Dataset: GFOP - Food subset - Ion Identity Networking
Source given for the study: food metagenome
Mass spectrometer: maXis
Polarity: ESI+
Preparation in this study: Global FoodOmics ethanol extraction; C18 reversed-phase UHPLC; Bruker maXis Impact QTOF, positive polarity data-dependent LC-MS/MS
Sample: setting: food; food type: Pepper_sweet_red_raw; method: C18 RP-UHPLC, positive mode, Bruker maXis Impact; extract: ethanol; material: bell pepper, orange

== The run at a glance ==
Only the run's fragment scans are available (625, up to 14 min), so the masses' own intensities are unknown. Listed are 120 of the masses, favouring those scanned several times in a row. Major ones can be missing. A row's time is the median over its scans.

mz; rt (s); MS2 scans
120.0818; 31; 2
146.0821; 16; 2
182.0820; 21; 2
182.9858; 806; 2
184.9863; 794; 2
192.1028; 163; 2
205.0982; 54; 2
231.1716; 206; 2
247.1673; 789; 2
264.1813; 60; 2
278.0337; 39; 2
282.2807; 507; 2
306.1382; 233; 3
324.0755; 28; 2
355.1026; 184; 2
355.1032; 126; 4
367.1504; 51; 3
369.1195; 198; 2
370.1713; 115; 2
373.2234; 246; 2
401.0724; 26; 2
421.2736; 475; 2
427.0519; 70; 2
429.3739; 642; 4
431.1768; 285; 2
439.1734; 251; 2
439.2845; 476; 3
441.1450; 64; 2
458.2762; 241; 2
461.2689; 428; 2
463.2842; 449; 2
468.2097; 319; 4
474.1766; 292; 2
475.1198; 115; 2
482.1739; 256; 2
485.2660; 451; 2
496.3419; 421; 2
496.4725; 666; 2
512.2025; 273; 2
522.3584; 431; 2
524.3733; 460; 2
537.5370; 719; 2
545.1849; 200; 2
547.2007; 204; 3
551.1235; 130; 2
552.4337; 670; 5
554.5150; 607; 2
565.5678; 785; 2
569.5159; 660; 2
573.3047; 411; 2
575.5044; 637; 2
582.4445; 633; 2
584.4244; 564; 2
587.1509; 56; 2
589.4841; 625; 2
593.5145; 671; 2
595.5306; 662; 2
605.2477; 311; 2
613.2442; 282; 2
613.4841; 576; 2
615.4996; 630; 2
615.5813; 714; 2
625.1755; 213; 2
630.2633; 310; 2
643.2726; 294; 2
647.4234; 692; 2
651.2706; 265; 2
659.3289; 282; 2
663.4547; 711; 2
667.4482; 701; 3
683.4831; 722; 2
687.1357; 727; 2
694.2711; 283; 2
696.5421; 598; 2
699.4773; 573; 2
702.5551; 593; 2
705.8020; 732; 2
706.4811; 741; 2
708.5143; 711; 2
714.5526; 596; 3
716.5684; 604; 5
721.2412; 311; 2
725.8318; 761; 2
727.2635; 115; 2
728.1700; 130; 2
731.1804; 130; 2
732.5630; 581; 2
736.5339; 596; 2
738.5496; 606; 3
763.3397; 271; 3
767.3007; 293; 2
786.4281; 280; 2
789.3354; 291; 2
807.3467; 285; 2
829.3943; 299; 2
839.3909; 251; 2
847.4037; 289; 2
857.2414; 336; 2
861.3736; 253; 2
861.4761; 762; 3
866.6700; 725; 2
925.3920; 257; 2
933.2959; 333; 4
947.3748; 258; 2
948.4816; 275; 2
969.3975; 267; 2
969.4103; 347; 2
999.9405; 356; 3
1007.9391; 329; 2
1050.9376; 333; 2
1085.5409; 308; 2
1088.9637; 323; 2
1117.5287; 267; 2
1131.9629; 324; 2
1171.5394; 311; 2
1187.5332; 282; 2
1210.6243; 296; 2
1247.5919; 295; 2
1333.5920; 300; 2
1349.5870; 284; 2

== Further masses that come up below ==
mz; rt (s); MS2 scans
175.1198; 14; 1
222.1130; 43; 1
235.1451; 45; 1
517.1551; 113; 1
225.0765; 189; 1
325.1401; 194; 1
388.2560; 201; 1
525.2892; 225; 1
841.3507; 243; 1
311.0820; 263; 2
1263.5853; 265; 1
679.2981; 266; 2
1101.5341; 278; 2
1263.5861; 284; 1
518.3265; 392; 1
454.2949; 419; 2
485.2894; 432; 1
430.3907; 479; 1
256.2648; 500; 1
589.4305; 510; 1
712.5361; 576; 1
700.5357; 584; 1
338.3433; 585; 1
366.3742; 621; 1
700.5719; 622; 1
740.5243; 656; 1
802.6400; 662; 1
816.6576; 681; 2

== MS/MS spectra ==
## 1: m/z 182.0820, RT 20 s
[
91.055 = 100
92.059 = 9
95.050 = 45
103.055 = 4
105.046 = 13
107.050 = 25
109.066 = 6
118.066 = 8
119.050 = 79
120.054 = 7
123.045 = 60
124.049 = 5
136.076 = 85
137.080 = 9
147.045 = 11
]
Putatively Tyrosine (C9H11NO3, [M+H]+): NC(Cc1ccc(O)cc1)C(=O)O. Belongs to Organic acids and derivatives > Carboxylic acids and derivatives.
Peak assignments:
91.055 C7H7+ benzyl/tropylium
95.050 C6H7O+ (piece *c1ccc(O)cc1)
103.055 C8H7+ (loss of CH5NO3)
107.050 C7H7O+ hydroxybenzyl
109.066 C7H9O+ (piece *Cc1ccc(O)cc1)
118.066 C8H8N+ (loss of CH2O2 + H2O)
119.050 C8H7O+ (loss of CH5NO2)
123.045 C7H7O2+ (loss of C2H5NO)
136.076 C8H10NO+ tyrosine immonium
147.045 C9H7O2+ (loss of H2O + NH3)

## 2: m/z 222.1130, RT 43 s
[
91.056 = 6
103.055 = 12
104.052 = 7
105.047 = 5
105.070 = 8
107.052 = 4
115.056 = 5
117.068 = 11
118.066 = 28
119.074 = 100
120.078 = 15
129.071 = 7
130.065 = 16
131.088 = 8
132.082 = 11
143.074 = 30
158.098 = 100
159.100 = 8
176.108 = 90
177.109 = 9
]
[M+H]+ of C12H15NO3; best candidate, uncertain: 2-(2-oxopropylamino)-3-phenylpropanoic acid, CC(=O)CNC(Cc1ccccc1)C(=O)O.
Peak assignments:
91.056 C7H7+
103.055 C8H7+
105.070 C8H9+
118.066 C8H8N+
119.074 C8H9N+•
129.071 C10H9+ (loss of C2H7NO3)
132.082 C9H10N+ (loss of C3H6O3)
143.074 C10H9N+•
158.098 C11H12N+ (loss of CH2O2 + H2O)
176.108 C11H14NO+ (loss of CH2O2)
Structure candidates for C12H15NO3 [M+H]+, most likely first:
2-(2-oxopropylamino)-3-phenylpropanoic acid, CC(=O)CNC(Cc1ccccc1)C(=O)O (0.63)
none of these (0.37)

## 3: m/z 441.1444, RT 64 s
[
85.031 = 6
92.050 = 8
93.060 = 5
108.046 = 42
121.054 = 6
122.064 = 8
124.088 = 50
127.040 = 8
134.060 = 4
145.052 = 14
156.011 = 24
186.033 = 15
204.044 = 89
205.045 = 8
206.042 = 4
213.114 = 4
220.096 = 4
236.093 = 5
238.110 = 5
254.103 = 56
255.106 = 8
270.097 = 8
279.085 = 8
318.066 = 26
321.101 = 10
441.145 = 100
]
Likely Cc1cc(C)nc(NS(=O)(=O)c2ccc(NC3OC(CO)C(O)C(O)C3O)cc2)n1 (C18H24N4O7S, [M+H]+). Class: Benzene and substituted derivatives.
Peak assignments:
92.050 C6H6N+
108.046 C6H6NO+
122.064 C4H12NOS+
124.088 C6H10N3+ (piece *Nc1nc(C)cc(C)n1)
127.040 C6H7O3+
145.052 C7H5N4+
156.011 C6H6NO2S+
186.033 C6H8N3O2S+ (piece *S(=O)(=O)Nc1nc(C)cc(C)n1)
205.045 C10H9N2OS+
206.042 C5H8N3O6+
236.093 C12H14NO4+
254.103 C12H16NO5+ (piece *c1ccc(NC2OC(CO)C(O)C(O)C2O)cc1)
270.097 C16H16NOS+
318.066 C12H16NO7S+ (piece *S(=O)(=O)c1ccc(NC2OC(CO)C(O)C(O)C2O)cc1)
441.145 C18H25N4O7S+ (precursor)
Structure candidates for C18H24N4O7S [M+H]+, most likely first:
Cc1cc(C)nc(NS(=O)(=O)c2ccc(NC3OC(CO)C(O)C(O)C3O)cc2)n1 (0.76)
none of these (0.24)

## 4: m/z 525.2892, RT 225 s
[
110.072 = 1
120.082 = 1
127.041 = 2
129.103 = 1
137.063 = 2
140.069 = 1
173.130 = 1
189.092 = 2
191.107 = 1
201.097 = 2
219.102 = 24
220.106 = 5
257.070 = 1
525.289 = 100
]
Likely undecaethylene glycol, OCCOCCOCCOCCOCCOCCOCCOCCOCCOCCOCCO (C22H46O12, [M+Na]+). Class: Organooxygen compounds. Another ion of the same compound would help confirm this.
Peak assignments:
127.041 C6H7O3+
189.092 C12H13O2+
191.107 C12H15O2+
525.289 C22H46NaO12+ (precursor)

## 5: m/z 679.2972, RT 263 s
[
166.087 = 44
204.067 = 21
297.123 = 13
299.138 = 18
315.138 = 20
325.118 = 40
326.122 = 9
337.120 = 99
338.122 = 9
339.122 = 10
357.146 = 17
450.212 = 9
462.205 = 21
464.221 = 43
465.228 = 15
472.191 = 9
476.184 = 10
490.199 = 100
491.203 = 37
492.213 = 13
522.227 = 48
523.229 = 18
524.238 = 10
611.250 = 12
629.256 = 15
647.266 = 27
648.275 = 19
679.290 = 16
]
[M+H]+ of C35H42N4O10; best candidate, uncertain: Hv-NCC-1, COC(=O)C1C(=O)c2c([nH]c(Cc3[nH]c(C=O)c(C)c3CCO)c2C)C1c1[nH]c(CC2NC(=O)C(C(O)CO)=C2C)c(C)c1CCC(=O)O. Class: Tetrapyrroles and derivatives.
Peak assignments:
166.087 C9H12NO2+
204.067 C11H10NO3+
315.138 C17H19N2O4+
337.120 C19H17N2O4+
357.146 C19H21N2O5+
462.205 C26H28N3O5+
464.221 C26H30N3O5+
476.184 C26H26N3O6+
490.199 C27H28N3O6+
522.227 C28H32N3O7+
611.250 C31H37N3O10+•
Structure candidates for C35H42N4O10 [M+H]+, most likely first:
Hv-NCC-1, COC(=O)C1C(=O)c2c([nH]c(Cc3[nH]c(C=O)c(C)c3CCO)c2C)C1c1[nH]c(CC2NC(=O)C(C(O)CO)=C2C)c(C)c1CCC(=O)O (0.67)
none of these (0.33)

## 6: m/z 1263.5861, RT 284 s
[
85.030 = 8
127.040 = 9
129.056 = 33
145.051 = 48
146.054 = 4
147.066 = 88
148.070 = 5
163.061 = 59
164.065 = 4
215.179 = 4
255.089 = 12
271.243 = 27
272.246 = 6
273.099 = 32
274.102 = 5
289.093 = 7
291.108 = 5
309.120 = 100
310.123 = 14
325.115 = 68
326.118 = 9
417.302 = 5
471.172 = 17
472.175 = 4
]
Tentatively C=CC(C)(CCC=C(C)CCC=C(C)CCC=C(C)COC1OC(COC2OC(C)C(O)C(O)C2O)C(O)C(O)C1OC1OC(CO)C(O)C(O)C1O)OC1OC(CO)C(OC2OC(CO)C(O)C(O)C2O)C(O)C1OC1OC(CO)C(O)C(O)C1O or a related isomer (C56H94O31, [M+H]+).
Peak assignments:
127.040 C6H7O3+
129.056 C6H9O3+
145.051 C6H9O4+
147.066 C6H11O4+
163.061 C6H11O5+
215.179 C16H23+
255.089 C12H15O6+
271.243 C20H31+
273.099 C12H17O7+
289.093 C12H17O8+
291.108 C12H19O8+
309.120 C12H21O9+
325.115 C12H21O10+
417.302 C26H41O4+
471.172 C18H31O14+

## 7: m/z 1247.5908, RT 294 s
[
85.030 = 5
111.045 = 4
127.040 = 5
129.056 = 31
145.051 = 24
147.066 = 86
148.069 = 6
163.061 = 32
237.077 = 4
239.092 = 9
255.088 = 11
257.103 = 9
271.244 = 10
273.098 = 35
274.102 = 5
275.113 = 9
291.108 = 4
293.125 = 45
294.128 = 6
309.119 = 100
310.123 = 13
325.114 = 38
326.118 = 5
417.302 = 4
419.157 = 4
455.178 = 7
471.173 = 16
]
Tentatively C=CC(C)(CCC=C(C)CCC=C(C)CCC=C(C)COC1OC(COC2OC(C)C(O)C(O)C2O)C(OC2OC(C)C(OC3OC(CO)C(O)C(O)C3O)C(O)C2O)C(O)C1O)OC1OC(CO)C(O)C(O)C1OC1OC(CO)C(O)C(O)C1O or a related isomer (C56H94O30, [M+H]+).
Peak assignments:
85.030 C4H5O2+
111.045 C6H7O2+
127.040 C6H7O3+
129.056 C6H9O3+
145.051 C6H9O4+
147.066 C6H11O4+
163.061 C6H11O5+
237.077 C12H13O5+
239.092 C12H15O5+
255.088 C12H15O6+
257.103 C12H17O6+
271.244 C20H31+
273.098 C12H17O7+
275.113 C12H19O7+
291.108 C12H19O8+
293.125 C12H21O8+
309.119 C12H21O9+
325.114 C12H21O10+
417.302 C26H41O4+
419.157 C18H27O11+
455.178 C18H31O13+
471.173 C18H31O14+

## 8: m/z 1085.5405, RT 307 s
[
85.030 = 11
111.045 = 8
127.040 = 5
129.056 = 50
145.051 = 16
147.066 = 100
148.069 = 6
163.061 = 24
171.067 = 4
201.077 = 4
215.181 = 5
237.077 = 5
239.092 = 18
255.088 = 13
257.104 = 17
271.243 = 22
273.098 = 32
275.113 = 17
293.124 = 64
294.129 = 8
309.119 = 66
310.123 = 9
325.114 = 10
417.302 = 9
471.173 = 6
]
Capsianoside ii, C50H84O25, [M+H]+, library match (level 2). SMILES C1(CO)OC(OC2C(OC(C)(C=C)CCC=C(C)CCC=C(C)CCC=C(C)COC3OC(C)C(O)C(OC4OC(COC5OC(C)C(O)C(O)C5O)C(O)C(O)C4O)C3O)OC(CO)C(O)C2O)C(O)C(O)C1O No standard was run, so an isomer is possible. Compound class: Lipids and lipid-like molecules / Prenol lipids.
Peak assignments:
85.030 C4H5O2+
111.045 C6H7O2+
127.040 C6H7O3+
129.056 C6H9O3+
145.051 C6H9O4+
147.066 C6H11O4+
163.061 C6H11O5+
171.067 C8H11O4+
201.077 C9H13O5+
215.181 C16H23+
237.077 C12H13O5+
239.092 C12H15O5+
255.088 C12H15O6+
257.104 C12H17O6+
271.243 C20H31+
273.098 C12H17O7+
275.113 C12H19O7+
293.124 C12H21O8+
309.119 C12H21O9+
325.114 C12H21O10+
417.302 C26H41O4+
471.173 C18H31O14+

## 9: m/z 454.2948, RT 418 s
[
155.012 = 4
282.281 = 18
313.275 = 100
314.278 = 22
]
Level 3: LPE 16:0 | C21H44NO7P | [M+H]+. Branching and the place of the chain on the backbone are not determined.
Peak assignments:
155.012 C3H8O5P+
282.281 C18H36NO+
313.275 C19H37O3+

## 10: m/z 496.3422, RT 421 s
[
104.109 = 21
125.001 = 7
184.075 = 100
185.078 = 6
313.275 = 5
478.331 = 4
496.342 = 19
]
Lipid: LPC 16:0 (C24H50NO7P, [M+H]+). Branching and the place of the chain on the backbone are not determined.
Peak assignments:
104.109 C5H14NO+
125.001 C2H6O4P+
184.075 C5H15NO4P+
313.275 C19H37O3+
478.331 C24H49NO6P+ (loss of H2O)
496.342 C24H51NO7P+ (precursor)

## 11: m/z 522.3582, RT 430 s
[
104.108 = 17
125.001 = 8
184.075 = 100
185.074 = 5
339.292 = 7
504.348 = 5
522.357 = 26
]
[M+H]+ of LPC 18:1, C26H52NO7P (rule-based lipid annotation).
Peak assignments:
104.108 C5H14NO+
125.001 C2H6O4P+
184.075 C5H15NO4P+
339.292 C21H39O3+
504.348 C26H51NO6P+ (loss of H2O)
522.357 C26H53NO7P+ (precursor)

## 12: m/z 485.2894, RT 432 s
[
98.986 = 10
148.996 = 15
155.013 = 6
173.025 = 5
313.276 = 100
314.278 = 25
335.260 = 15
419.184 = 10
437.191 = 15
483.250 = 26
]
Likely the lipid LPG 16:0 (C22H45O9P, [M+H]+).
Peak assignments:
313.276 C19H37O3+
335.260 C21H35O3+

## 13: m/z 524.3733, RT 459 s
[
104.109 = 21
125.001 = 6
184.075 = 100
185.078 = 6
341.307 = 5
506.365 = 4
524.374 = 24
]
Level 3: LPC 18:0 | C26H54NO7P | [M+H]+.
Peak assignments:
104.109 C5H14NO+
125.001 C2H6O4P+
184.075 C5H15NO4P+
341.307 C21H41O3+
506.365 C26H53NO6P+ (loss of H2O)
524.374 C26H55NO7P+ (precursor)

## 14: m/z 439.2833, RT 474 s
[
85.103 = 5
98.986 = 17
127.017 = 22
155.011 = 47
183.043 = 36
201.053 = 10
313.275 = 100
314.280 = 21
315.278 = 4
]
Tentatively CCCCCCCCCCCCCCCC(=O)OCC(O)COP(=O)(O)OCC or a related isomer (C21H43O7P, [M+H]+). Class: Glycerophospholipids.
Peak assignments:
85.103 C6H13+
98.986 H4O4P+
127.017 C2H8O4P+
155.011 C3H8O5P+
183.043 C5H12O5P+
201.053 C5H14O6P+
313.275 C19H37O3+

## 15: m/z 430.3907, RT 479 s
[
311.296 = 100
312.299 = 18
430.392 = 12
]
Tentatively bis(2-hydroxyethyl)-methyl-(2-octadecanoyloxyethyl)azanium, CCCCCCCCCCCCCCCCCC(=O)OCC[N+](C)(CCO)CCO or a related isomer (C25H52NO4, [M]+).
Peak assignments:
311.296 C20H39O2+
430.392 C25H52NO4+ (precursor)

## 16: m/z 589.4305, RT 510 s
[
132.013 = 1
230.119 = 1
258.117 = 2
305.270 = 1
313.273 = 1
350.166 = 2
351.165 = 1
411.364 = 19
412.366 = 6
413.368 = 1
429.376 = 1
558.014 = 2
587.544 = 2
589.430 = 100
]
Tentatively CCCCCCCCCCCCCCOCCOCCOCCOCCOCCOCCOCCOCCO or a related isomer (C30H62O9, [M+Na]+). Class: Organooxygen compounds. Another ion of the same compound would help confirm this.
Peak assignments:
305.270 C17H37O4+
351.165 C13H28NaO9+
429.376 C29H49O2+
589.430 C30H62NaO9+ (precursor)

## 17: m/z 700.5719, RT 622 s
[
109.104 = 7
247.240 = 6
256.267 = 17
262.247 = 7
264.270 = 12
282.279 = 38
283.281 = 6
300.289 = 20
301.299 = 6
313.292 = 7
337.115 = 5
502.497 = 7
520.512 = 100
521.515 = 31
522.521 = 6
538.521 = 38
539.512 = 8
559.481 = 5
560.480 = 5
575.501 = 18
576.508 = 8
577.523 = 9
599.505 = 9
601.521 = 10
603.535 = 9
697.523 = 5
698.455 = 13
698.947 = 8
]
Tentatively the lipid HexCer 34:1;O2 (C40H77NO8, [M+H]+).
Peak assignments:
256.267 C16H34NO+
264.270 C18H34N+
313.292 C23H37+
520.512 C34H66NO2+
538.521 C34H68NO3+
577.523 C37H69O4+
599.505 C39H67O4+
601.521 C39H69O4+
603.535 C39H71O4+

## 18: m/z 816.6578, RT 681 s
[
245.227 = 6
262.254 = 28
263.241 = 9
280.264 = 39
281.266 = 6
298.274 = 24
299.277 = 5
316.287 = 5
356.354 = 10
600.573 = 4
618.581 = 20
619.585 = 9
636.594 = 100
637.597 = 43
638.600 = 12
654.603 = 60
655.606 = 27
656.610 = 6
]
Tentatively the lipid HexCer 40:1;O4 (C46H89NO10, [M+H]+).
Peak assignments:
245.227 C18H29+
262.254 C18H32N+
280.264 C18H34NO+
298.274 C18H36NO2+
316.287 C18H38NO3+
356.354 C22H46NO2+
618.581 C44H74O+•
636.594 C40H78NO4+
654.603 C40H80NO5+

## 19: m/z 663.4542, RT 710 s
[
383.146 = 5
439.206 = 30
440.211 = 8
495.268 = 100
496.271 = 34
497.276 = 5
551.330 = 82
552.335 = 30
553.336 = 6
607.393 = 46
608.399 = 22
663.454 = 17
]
Tris(2,4-di-tert-butylphenyl)phosphate, C42H63O4P, [M+H]+, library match (level 2). SMILES CC(C)(C)c1ccc(OP(=O)(Oc2ccc(C(C)(C)C)cc2C(C)(C)C)Oc2ccc(C(C)(C)C)cc2C(C)(C)C)c(C(C)(C)C)c1.
Peak assignments:
439.206 C26H32O4P+
495.268 C30H40O4P+
551.330 C34H48O4P+
607.393 C38H56O4P+ (loss of C4H8)
663.454 C42H64O4P+ (precursor)

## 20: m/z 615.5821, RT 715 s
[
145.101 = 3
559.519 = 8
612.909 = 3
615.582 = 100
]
Tentatively CCCCCCCCCCCCCCCCCC(=O)NCCNC(=O)CCCCCCCCCCCCCCCCC or a related isomer (C38H76N2O2, [M+Na]+). Class: Fatty Acyls. Another ion of the same compound would help confirm this.
Peak assignments:
559.519 C34H68N2NaO2+ (loss of C4H8)
615.582 C38H76N2NaO2+ (precursor)

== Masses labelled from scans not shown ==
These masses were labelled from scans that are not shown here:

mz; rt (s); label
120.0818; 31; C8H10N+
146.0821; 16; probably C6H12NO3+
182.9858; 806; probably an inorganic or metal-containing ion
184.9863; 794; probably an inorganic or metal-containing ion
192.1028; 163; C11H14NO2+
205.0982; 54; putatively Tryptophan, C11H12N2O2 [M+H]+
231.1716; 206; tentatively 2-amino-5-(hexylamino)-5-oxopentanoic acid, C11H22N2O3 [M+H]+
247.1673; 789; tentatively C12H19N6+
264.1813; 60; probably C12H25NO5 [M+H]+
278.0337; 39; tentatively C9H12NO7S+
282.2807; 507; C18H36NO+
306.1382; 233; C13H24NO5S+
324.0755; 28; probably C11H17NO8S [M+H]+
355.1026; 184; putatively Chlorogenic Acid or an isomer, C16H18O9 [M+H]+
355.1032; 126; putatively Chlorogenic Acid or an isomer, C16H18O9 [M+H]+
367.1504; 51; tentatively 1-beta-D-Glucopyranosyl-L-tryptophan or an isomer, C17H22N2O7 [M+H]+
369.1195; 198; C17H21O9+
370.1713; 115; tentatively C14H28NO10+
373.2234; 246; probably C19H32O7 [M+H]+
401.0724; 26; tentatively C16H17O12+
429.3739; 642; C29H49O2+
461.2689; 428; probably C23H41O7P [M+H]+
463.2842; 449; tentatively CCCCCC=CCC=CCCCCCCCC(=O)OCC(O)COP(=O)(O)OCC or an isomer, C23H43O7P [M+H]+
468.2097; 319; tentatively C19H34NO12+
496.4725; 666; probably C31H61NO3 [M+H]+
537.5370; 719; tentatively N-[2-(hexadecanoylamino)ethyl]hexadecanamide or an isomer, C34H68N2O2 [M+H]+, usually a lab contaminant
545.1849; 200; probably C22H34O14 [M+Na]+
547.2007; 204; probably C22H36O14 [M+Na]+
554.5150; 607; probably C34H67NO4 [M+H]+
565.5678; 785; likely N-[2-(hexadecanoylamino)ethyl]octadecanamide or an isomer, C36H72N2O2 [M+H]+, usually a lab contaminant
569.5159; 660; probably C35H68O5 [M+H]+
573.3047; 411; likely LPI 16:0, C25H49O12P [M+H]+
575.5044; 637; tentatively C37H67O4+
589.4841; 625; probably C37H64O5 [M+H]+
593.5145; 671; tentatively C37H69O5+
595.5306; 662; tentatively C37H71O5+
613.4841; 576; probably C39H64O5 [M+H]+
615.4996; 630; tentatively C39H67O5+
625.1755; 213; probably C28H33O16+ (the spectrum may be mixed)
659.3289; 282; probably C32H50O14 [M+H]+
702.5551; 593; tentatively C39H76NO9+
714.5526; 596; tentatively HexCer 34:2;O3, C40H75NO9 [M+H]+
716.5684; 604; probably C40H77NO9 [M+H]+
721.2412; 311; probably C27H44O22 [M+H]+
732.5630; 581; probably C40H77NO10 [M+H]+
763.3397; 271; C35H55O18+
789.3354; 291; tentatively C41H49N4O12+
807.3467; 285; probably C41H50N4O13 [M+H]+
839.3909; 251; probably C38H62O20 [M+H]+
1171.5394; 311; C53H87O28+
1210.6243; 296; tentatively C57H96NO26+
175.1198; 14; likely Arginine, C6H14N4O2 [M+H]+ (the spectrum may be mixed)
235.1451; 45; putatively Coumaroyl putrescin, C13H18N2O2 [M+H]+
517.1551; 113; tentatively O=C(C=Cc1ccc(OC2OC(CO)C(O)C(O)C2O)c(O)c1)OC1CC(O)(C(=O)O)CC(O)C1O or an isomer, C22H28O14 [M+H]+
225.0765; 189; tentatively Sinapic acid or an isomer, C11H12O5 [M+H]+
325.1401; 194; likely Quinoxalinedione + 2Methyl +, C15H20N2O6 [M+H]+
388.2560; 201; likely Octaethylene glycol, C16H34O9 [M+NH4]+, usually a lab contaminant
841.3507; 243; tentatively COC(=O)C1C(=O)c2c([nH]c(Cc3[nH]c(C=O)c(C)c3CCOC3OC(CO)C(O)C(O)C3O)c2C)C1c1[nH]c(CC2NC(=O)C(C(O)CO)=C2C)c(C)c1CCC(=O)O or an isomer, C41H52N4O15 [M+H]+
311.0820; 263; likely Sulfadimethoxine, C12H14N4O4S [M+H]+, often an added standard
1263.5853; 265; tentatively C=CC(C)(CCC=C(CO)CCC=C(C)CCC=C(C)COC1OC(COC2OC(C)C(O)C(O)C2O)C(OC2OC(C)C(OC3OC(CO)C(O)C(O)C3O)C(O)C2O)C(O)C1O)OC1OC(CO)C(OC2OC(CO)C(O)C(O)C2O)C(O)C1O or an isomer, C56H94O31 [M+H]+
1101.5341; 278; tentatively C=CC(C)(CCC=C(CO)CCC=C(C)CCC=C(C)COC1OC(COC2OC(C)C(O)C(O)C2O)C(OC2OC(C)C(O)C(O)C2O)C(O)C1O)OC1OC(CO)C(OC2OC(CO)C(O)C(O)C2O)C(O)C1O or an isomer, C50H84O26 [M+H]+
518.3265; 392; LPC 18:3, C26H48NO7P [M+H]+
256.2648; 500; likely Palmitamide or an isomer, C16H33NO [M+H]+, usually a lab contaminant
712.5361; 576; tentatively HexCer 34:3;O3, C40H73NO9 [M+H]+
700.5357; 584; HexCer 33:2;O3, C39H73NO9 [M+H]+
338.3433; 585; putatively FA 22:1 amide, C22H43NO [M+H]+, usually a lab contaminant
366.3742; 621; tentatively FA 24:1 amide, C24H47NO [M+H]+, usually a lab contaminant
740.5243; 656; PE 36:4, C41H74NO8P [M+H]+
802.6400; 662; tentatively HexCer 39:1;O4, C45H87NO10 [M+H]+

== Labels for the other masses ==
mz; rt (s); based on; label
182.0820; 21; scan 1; putatively Tyrosine, C9H11NO3 [M+H]+
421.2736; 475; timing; probably [M+H-H2O]+ of the molecule that gives 439.2845 (tentatively CCCCCCCCCCCCCCCC(=O)OCC(O)COP(=O)(O)OCC or an isomer)
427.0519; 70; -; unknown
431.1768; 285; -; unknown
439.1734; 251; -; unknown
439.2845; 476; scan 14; tentatively CCCCCCCCCCCCCCCC(=O)OCC(O)COP(=O)(O)OCC or an isomer, C21H43O7P [M+H]+
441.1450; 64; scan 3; likely Cc1cc(C)nc(NS(=O)(=O)c2ccc(NC3OC(CO)C(O)C(O)C3O)cc2)n1, C18H24N4O7S [M+H]+
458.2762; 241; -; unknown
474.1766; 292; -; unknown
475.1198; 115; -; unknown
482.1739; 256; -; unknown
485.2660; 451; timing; probably [M+Na]+ of the molecule that gives 463.2842 (tentatively CCCCCC=CCC=CCCCCCCCC(=O)OCC(O)COP(=O)(O)OCC or an isomer)
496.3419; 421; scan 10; LPC 16:0, C24H50NO7P [M+H]+
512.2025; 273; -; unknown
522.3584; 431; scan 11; LPC 18:1, C26H52NO7P [M+H]+
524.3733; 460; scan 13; LPC 18:0, C26H54NO7P [M+H]+
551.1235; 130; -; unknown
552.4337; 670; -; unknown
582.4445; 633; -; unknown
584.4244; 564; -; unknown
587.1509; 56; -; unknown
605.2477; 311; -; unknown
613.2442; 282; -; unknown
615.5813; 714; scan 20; tentatively CCCCCCCCCCCCCCCCCC(=O)NCCNC(=O)CCCCCCCCCCCCCCCCC or an isomer, C38H76N2O2 [M+Na]+, usually a lab contaminant
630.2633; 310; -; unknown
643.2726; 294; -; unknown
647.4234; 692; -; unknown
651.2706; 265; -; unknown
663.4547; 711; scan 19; putatively Tris(2,4-di-tert-butylphenyl)phosphate, C42H63O4P [M+H]+, usually a lab contaminant
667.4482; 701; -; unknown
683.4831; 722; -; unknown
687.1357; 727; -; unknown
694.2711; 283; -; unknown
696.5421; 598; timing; probably [M+H-H2O]+ of the molecule that gives 714.5526 (tentatively HexCer 34:2;O3)
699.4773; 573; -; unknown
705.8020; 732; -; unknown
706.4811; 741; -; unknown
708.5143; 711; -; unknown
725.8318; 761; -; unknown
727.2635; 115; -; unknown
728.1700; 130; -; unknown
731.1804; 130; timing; probably [2M+Na]+ of the molecule that gives 355.1032 (putatively Chlorogenic Acid or an isomer)
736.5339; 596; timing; probably [M+Na]+ of the molecule that gives 714.5526 (tentatively HexCer 34:2;O3)
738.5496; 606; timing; probably [M+Na]+ of the molecule that gives 716.5684 (C40H77NO9)
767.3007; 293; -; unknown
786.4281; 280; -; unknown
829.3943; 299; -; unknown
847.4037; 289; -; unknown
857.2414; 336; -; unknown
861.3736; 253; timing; probably [M+Na]+ of the molecule that gives 839.3909 (C38H62O20)
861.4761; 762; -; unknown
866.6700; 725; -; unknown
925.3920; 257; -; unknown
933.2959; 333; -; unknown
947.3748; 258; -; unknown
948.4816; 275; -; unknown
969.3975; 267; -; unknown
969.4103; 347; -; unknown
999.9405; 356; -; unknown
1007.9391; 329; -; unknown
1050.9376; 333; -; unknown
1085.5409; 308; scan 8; putatively Capsianoside ii or an isomer, C50H84O25 [M+H]+
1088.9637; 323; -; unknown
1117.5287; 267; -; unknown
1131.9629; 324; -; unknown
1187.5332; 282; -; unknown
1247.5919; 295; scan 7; tentatively C=CC(C)(CCC=C(C)CCC=C(C)CCC=C(C)COC1OC(COC2OC(C)C(O)C(O)C2O)C(OC2OC(C)C(OC3OC(CO)C(O)C(O)C3O)C(O)C2O)C(O)C1O)OC1OC(CO)C(O)C(O)C1OC1OC(CO)C(O)C(O)C1O or an isomer, C56H94O30 [M+H]+
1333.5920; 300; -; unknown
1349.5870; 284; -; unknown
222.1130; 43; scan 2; tentatively 2-(2-oxopropylamino)-3-phenylpropanoic acid, C12H15NO3 [M+H]+
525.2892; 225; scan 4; likely undecaethylene glycol, C22H46O12 [M+Na]+, usually a lab contaminant
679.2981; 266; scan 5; tentatively Hv-NCC-1, C35H42N4O10 [M+H]+
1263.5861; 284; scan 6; tentatively C=CC(C)(CCC=C(C)CCC=C(C)CCC=C(C)COC1OC(COC2OC(C)C(O)C(O)C2O)C(O)C(O)C1OC1OC(CO)C(O)C(O)C1O)OC1OC(CO)C(OC2OC(CO)C(O)C(O)C2O)C(O)C1OC1OC(CO)C(O)C(O)C1O or an isomer, C56H94O31 [M+H]+
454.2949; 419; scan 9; LPE 16:0, C21H44NO7P [M+H]+
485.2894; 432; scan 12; likely LPG 16:0, C22H45O9P [M+H]+
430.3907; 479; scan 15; tentatively bis(2-hydroxyethyl)-methyl-(2-octadecanoyloxyethyl)azanium or an isomer, C25H52NO4 [M]+, usually a lab contaminant
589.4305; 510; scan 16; tentatively CCCCCCCCCCCCCCOCCOCCOCCOCCOCCOCCOCCOCCO or an isomer, C30H62O9 [M+Na]+, usually a lab contaminant
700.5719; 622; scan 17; tentatively HexCer 34:1;O2, C40H77NO8 [M+H]+
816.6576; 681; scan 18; tentatively HexCer 40:1;O4, C46H89NO10 [M+H]+

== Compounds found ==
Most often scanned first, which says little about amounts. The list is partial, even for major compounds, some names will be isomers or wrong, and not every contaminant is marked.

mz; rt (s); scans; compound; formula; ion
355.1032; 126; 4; putatively Chlorogenic Acid or an isomer; C16H18O9; [M+H]+
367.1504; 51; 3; tentatively 1-beta-D-Glucopyranosyl-L-tryptophan or an isomer; C17H22N2O7; [M+H]+
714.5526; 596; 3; tentatively HexCer 34:2;O3; C40H75NO9; [M+H]+
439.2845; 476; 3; tentatively CCCCCCCCCCCCCCCC(=O)OCC(O)COP(=O)(O)OCC or an isomer; C21H43O7P; [M+H]+
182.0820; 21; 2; putatively Tyrosine; C9H11NO3; [M+H]+
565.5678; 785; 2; likely N-[2-(hexadecanoylamino)ethyl]octadecanamide or an isomer, usually a lab contaminant; C36H72N2O2; [M+H]+
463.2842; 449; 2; tentatively CCCCCC=CCC=CCCCCCCCC(=O)OCC(O)COP(=O)(O)OCC or an isomer; C23H43O7P; [M+H]+
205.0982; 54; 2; putatively Tryptophan; C11H12N2O2; [M+H]+
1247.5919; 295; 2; tentatively C=CC(C)(CCC=C(C)CCC=C(C)CCC=C(C)COC1OC(COC2OC(C)C(O)C(O)C2O)C(OC2OC(C)C(OC3OC(CO)C(O)C(O)C3O)C(O)C2O)C(O)C1O)OC1OC(CO)C(O)C(O)C1OC1OC(CO)C(O)C(O)C1O or an isomer; C56H94O30; [M+H]+
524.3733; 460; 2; LPC 18:0; C26H54NO7P; [M+H]+
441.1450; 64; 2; likely Cc1cc(C)nc(NS(=O)(=O)c2ccc(NC3OC(CO)C(O)C(O)C3O)cc2)n1; C18H24N4O7S; [M+H]+
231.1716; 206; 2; tentatively 2-amino-5-(hexylamino)-5-oxopentanoic acid; C11H22N2O3; [M+H]+
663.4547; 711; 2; putatively Tris(2,4-di-tert-butylphenyl)phosphate, usually a lab contaminant; C42H63O4P; [M+H]+
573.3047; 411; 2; likely LPI 16:0; C25H49O12P; [M+H]+
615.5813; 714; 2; tentatively CCCCCCCCCCCCCCCCCC(=O)NCCNC(=O)CCCCCCCCCCCCCCCCC or an isomer, usually a lab contaminant; C38H76N2O2; [M+Na]+
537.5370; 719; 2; tentatively N-[2-(hexadecanoylamino)ethyl]hexadecanamide or an isomer, usually a lab contaminant; C34H68N2O2; [M+H]+
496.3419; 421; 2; LPC 16:0; C24H50NO7P; [M+H]+
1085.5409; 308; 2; putatively Capsianoside ii or an isomer; C50H84O25; [M+H]+
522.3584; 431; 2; LPC 18:1; C26H52NO7P; [M+H]+
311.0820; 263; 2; likely Sulfadimethoxine, often an added standard; C12H14N4O4S; [M+H]+
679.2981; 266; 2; tentatively Hv-NCC-1; C35H42N4O10; [M+H]+
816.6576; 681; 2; tentatively HexCer 40:1;O4; C46H89NO10; [M+H]+
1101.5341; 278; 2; tentatively C=CC(C)(CCC=C(CO)CCC=C(C)CCC=C(C)COC1OC(COC2OC(C)C(O)C(O)C2O)C(OC2OC(C)C(O)C(O)C2O)C(O)C1O)OC1OC(CO)C(OC2OC(CO)C(O)C(O)C2O)C(O)C1O or an isomer; C50H84O26; [M+H]+
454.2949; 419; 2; LPE 16:0; C21H44NO7P; [M+H]+
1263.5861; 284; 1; tentatively C=CC(C)(CCC=C(C)CCC=C(C)CCC=C(C)COC1OC(COC2OC(C)C(O)C(O)C2O)C(O)C(O)C1OC1OC(CO)C(O)C(O)C1O)OC1OC(CO)C(OC2OC(CO)C(O)C(O)C2O)C(O)C1OC1OC(CO)C(O)C(O)C1O or an isomer; C56H94O31; [M+H]+
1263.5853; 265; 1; tentatively C=CC(C)(CCC=C(CO)CCC=C(C)CCC=C(C)COC1OC(COC2OC(C)C(O)C(O)C2O)C(OC2OC(C)C(OC3OC(CO)C(O)C(O)C3O)C(O)C2O)C(O)C1O)OC1OC(CO)C(OC2OC(CO)C(O)C(O)C2O)C(O)C1O or an isomer; C56H94O31; [M+H]+
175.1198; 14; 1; likely Arginine (the spectrum may be mixed); C6H14N4O2; [M+H]+
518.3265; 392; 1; LPC 18:3; C26H48NO7P; [M+H]+
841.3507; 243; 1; tentatively COC(=O)C1C(=O)c2c([nH]c(Cc3[nH]c(C=O)c(C)c3CCOC3OC(CO)C(O)C(O)C3O)c2C)C1c1[nH]c(CC2NC(=O)C(C(O)CO)=C2C)c(C)c1CCC(=O)O or an isomer; C41H52N4O15; [M+H]+
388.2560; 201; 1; likely Octaethylene glycol, usually a lab contaminant; C16H34O9; [M+NH4]+
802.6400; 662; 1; tentatively HexCer 39:1;O4; C45H87NO10; [M+H]+
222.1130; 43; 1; tentatively 2-(2-oxopropylamino)-3-phenylpropanoic acid; C12H15NO3; [M+H]+
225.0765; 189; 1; tentatively Sinapic acid or an isomer; C11H12O5; [M+H]+
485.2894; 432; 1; likely LPG 16:0; C22H45O9P; [M+H]+
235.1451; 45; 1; putatively Coumaroyl putrescin; C13H18N2O2; [M+H]+
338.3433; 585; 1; putatively FA 22:1 amide, usually a lab contaminant; C22H43NO; [M+H]+
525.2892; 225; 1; likely undecaethylene glycol, usually a lab contaminant; C22H46O12; [M+Na]+
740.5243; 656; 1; PE 36:4; C41H74NO8P; [M+H]+
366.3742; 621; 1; tentatively FA 24:1 amide, usually a lab contaminant; C24H47NO; [M+H]+
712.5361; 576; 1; tentatively HexCer 34:3;O3; C40H73NO9; [M+H]+
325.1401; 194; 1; likely Quinoxalinedione + 2Methyl +; C15H20N2O6; [M+H]+
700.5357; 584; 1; HexCer 33:2;O3; C39H73NO9; [M+H]+
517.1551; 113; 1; tentatively O=C(C=Cc1ccc(OC2OC(CO)C(O)C(O)C2O)c(O)c1)OC1CC(O)(C(=O)O)CC(O)C1O or an isomer; C22H28O14; [M+H]+
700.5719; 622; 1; tentatively HexCer 34:1;O2; C40H77NO8; [M+H]+
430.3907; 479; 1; tentatively bis(2-hydroxyethyl)-methyl-(2-octadecanoyloxyethyl)azanium or an isomer, usually a lab contaminant; C25H52NO4; [M]+
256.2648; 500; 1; likely Palmitamide or an isomer, usually a lab contaminant; C16H33NO; [M+H]+
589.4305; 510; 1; tentatively CCCCCCCCCCCCCCOCCOCCOCCOCCOCCOCCOCCOCCO or an isomer, usually a lab contaminant; C30H62O9; [M+Na]+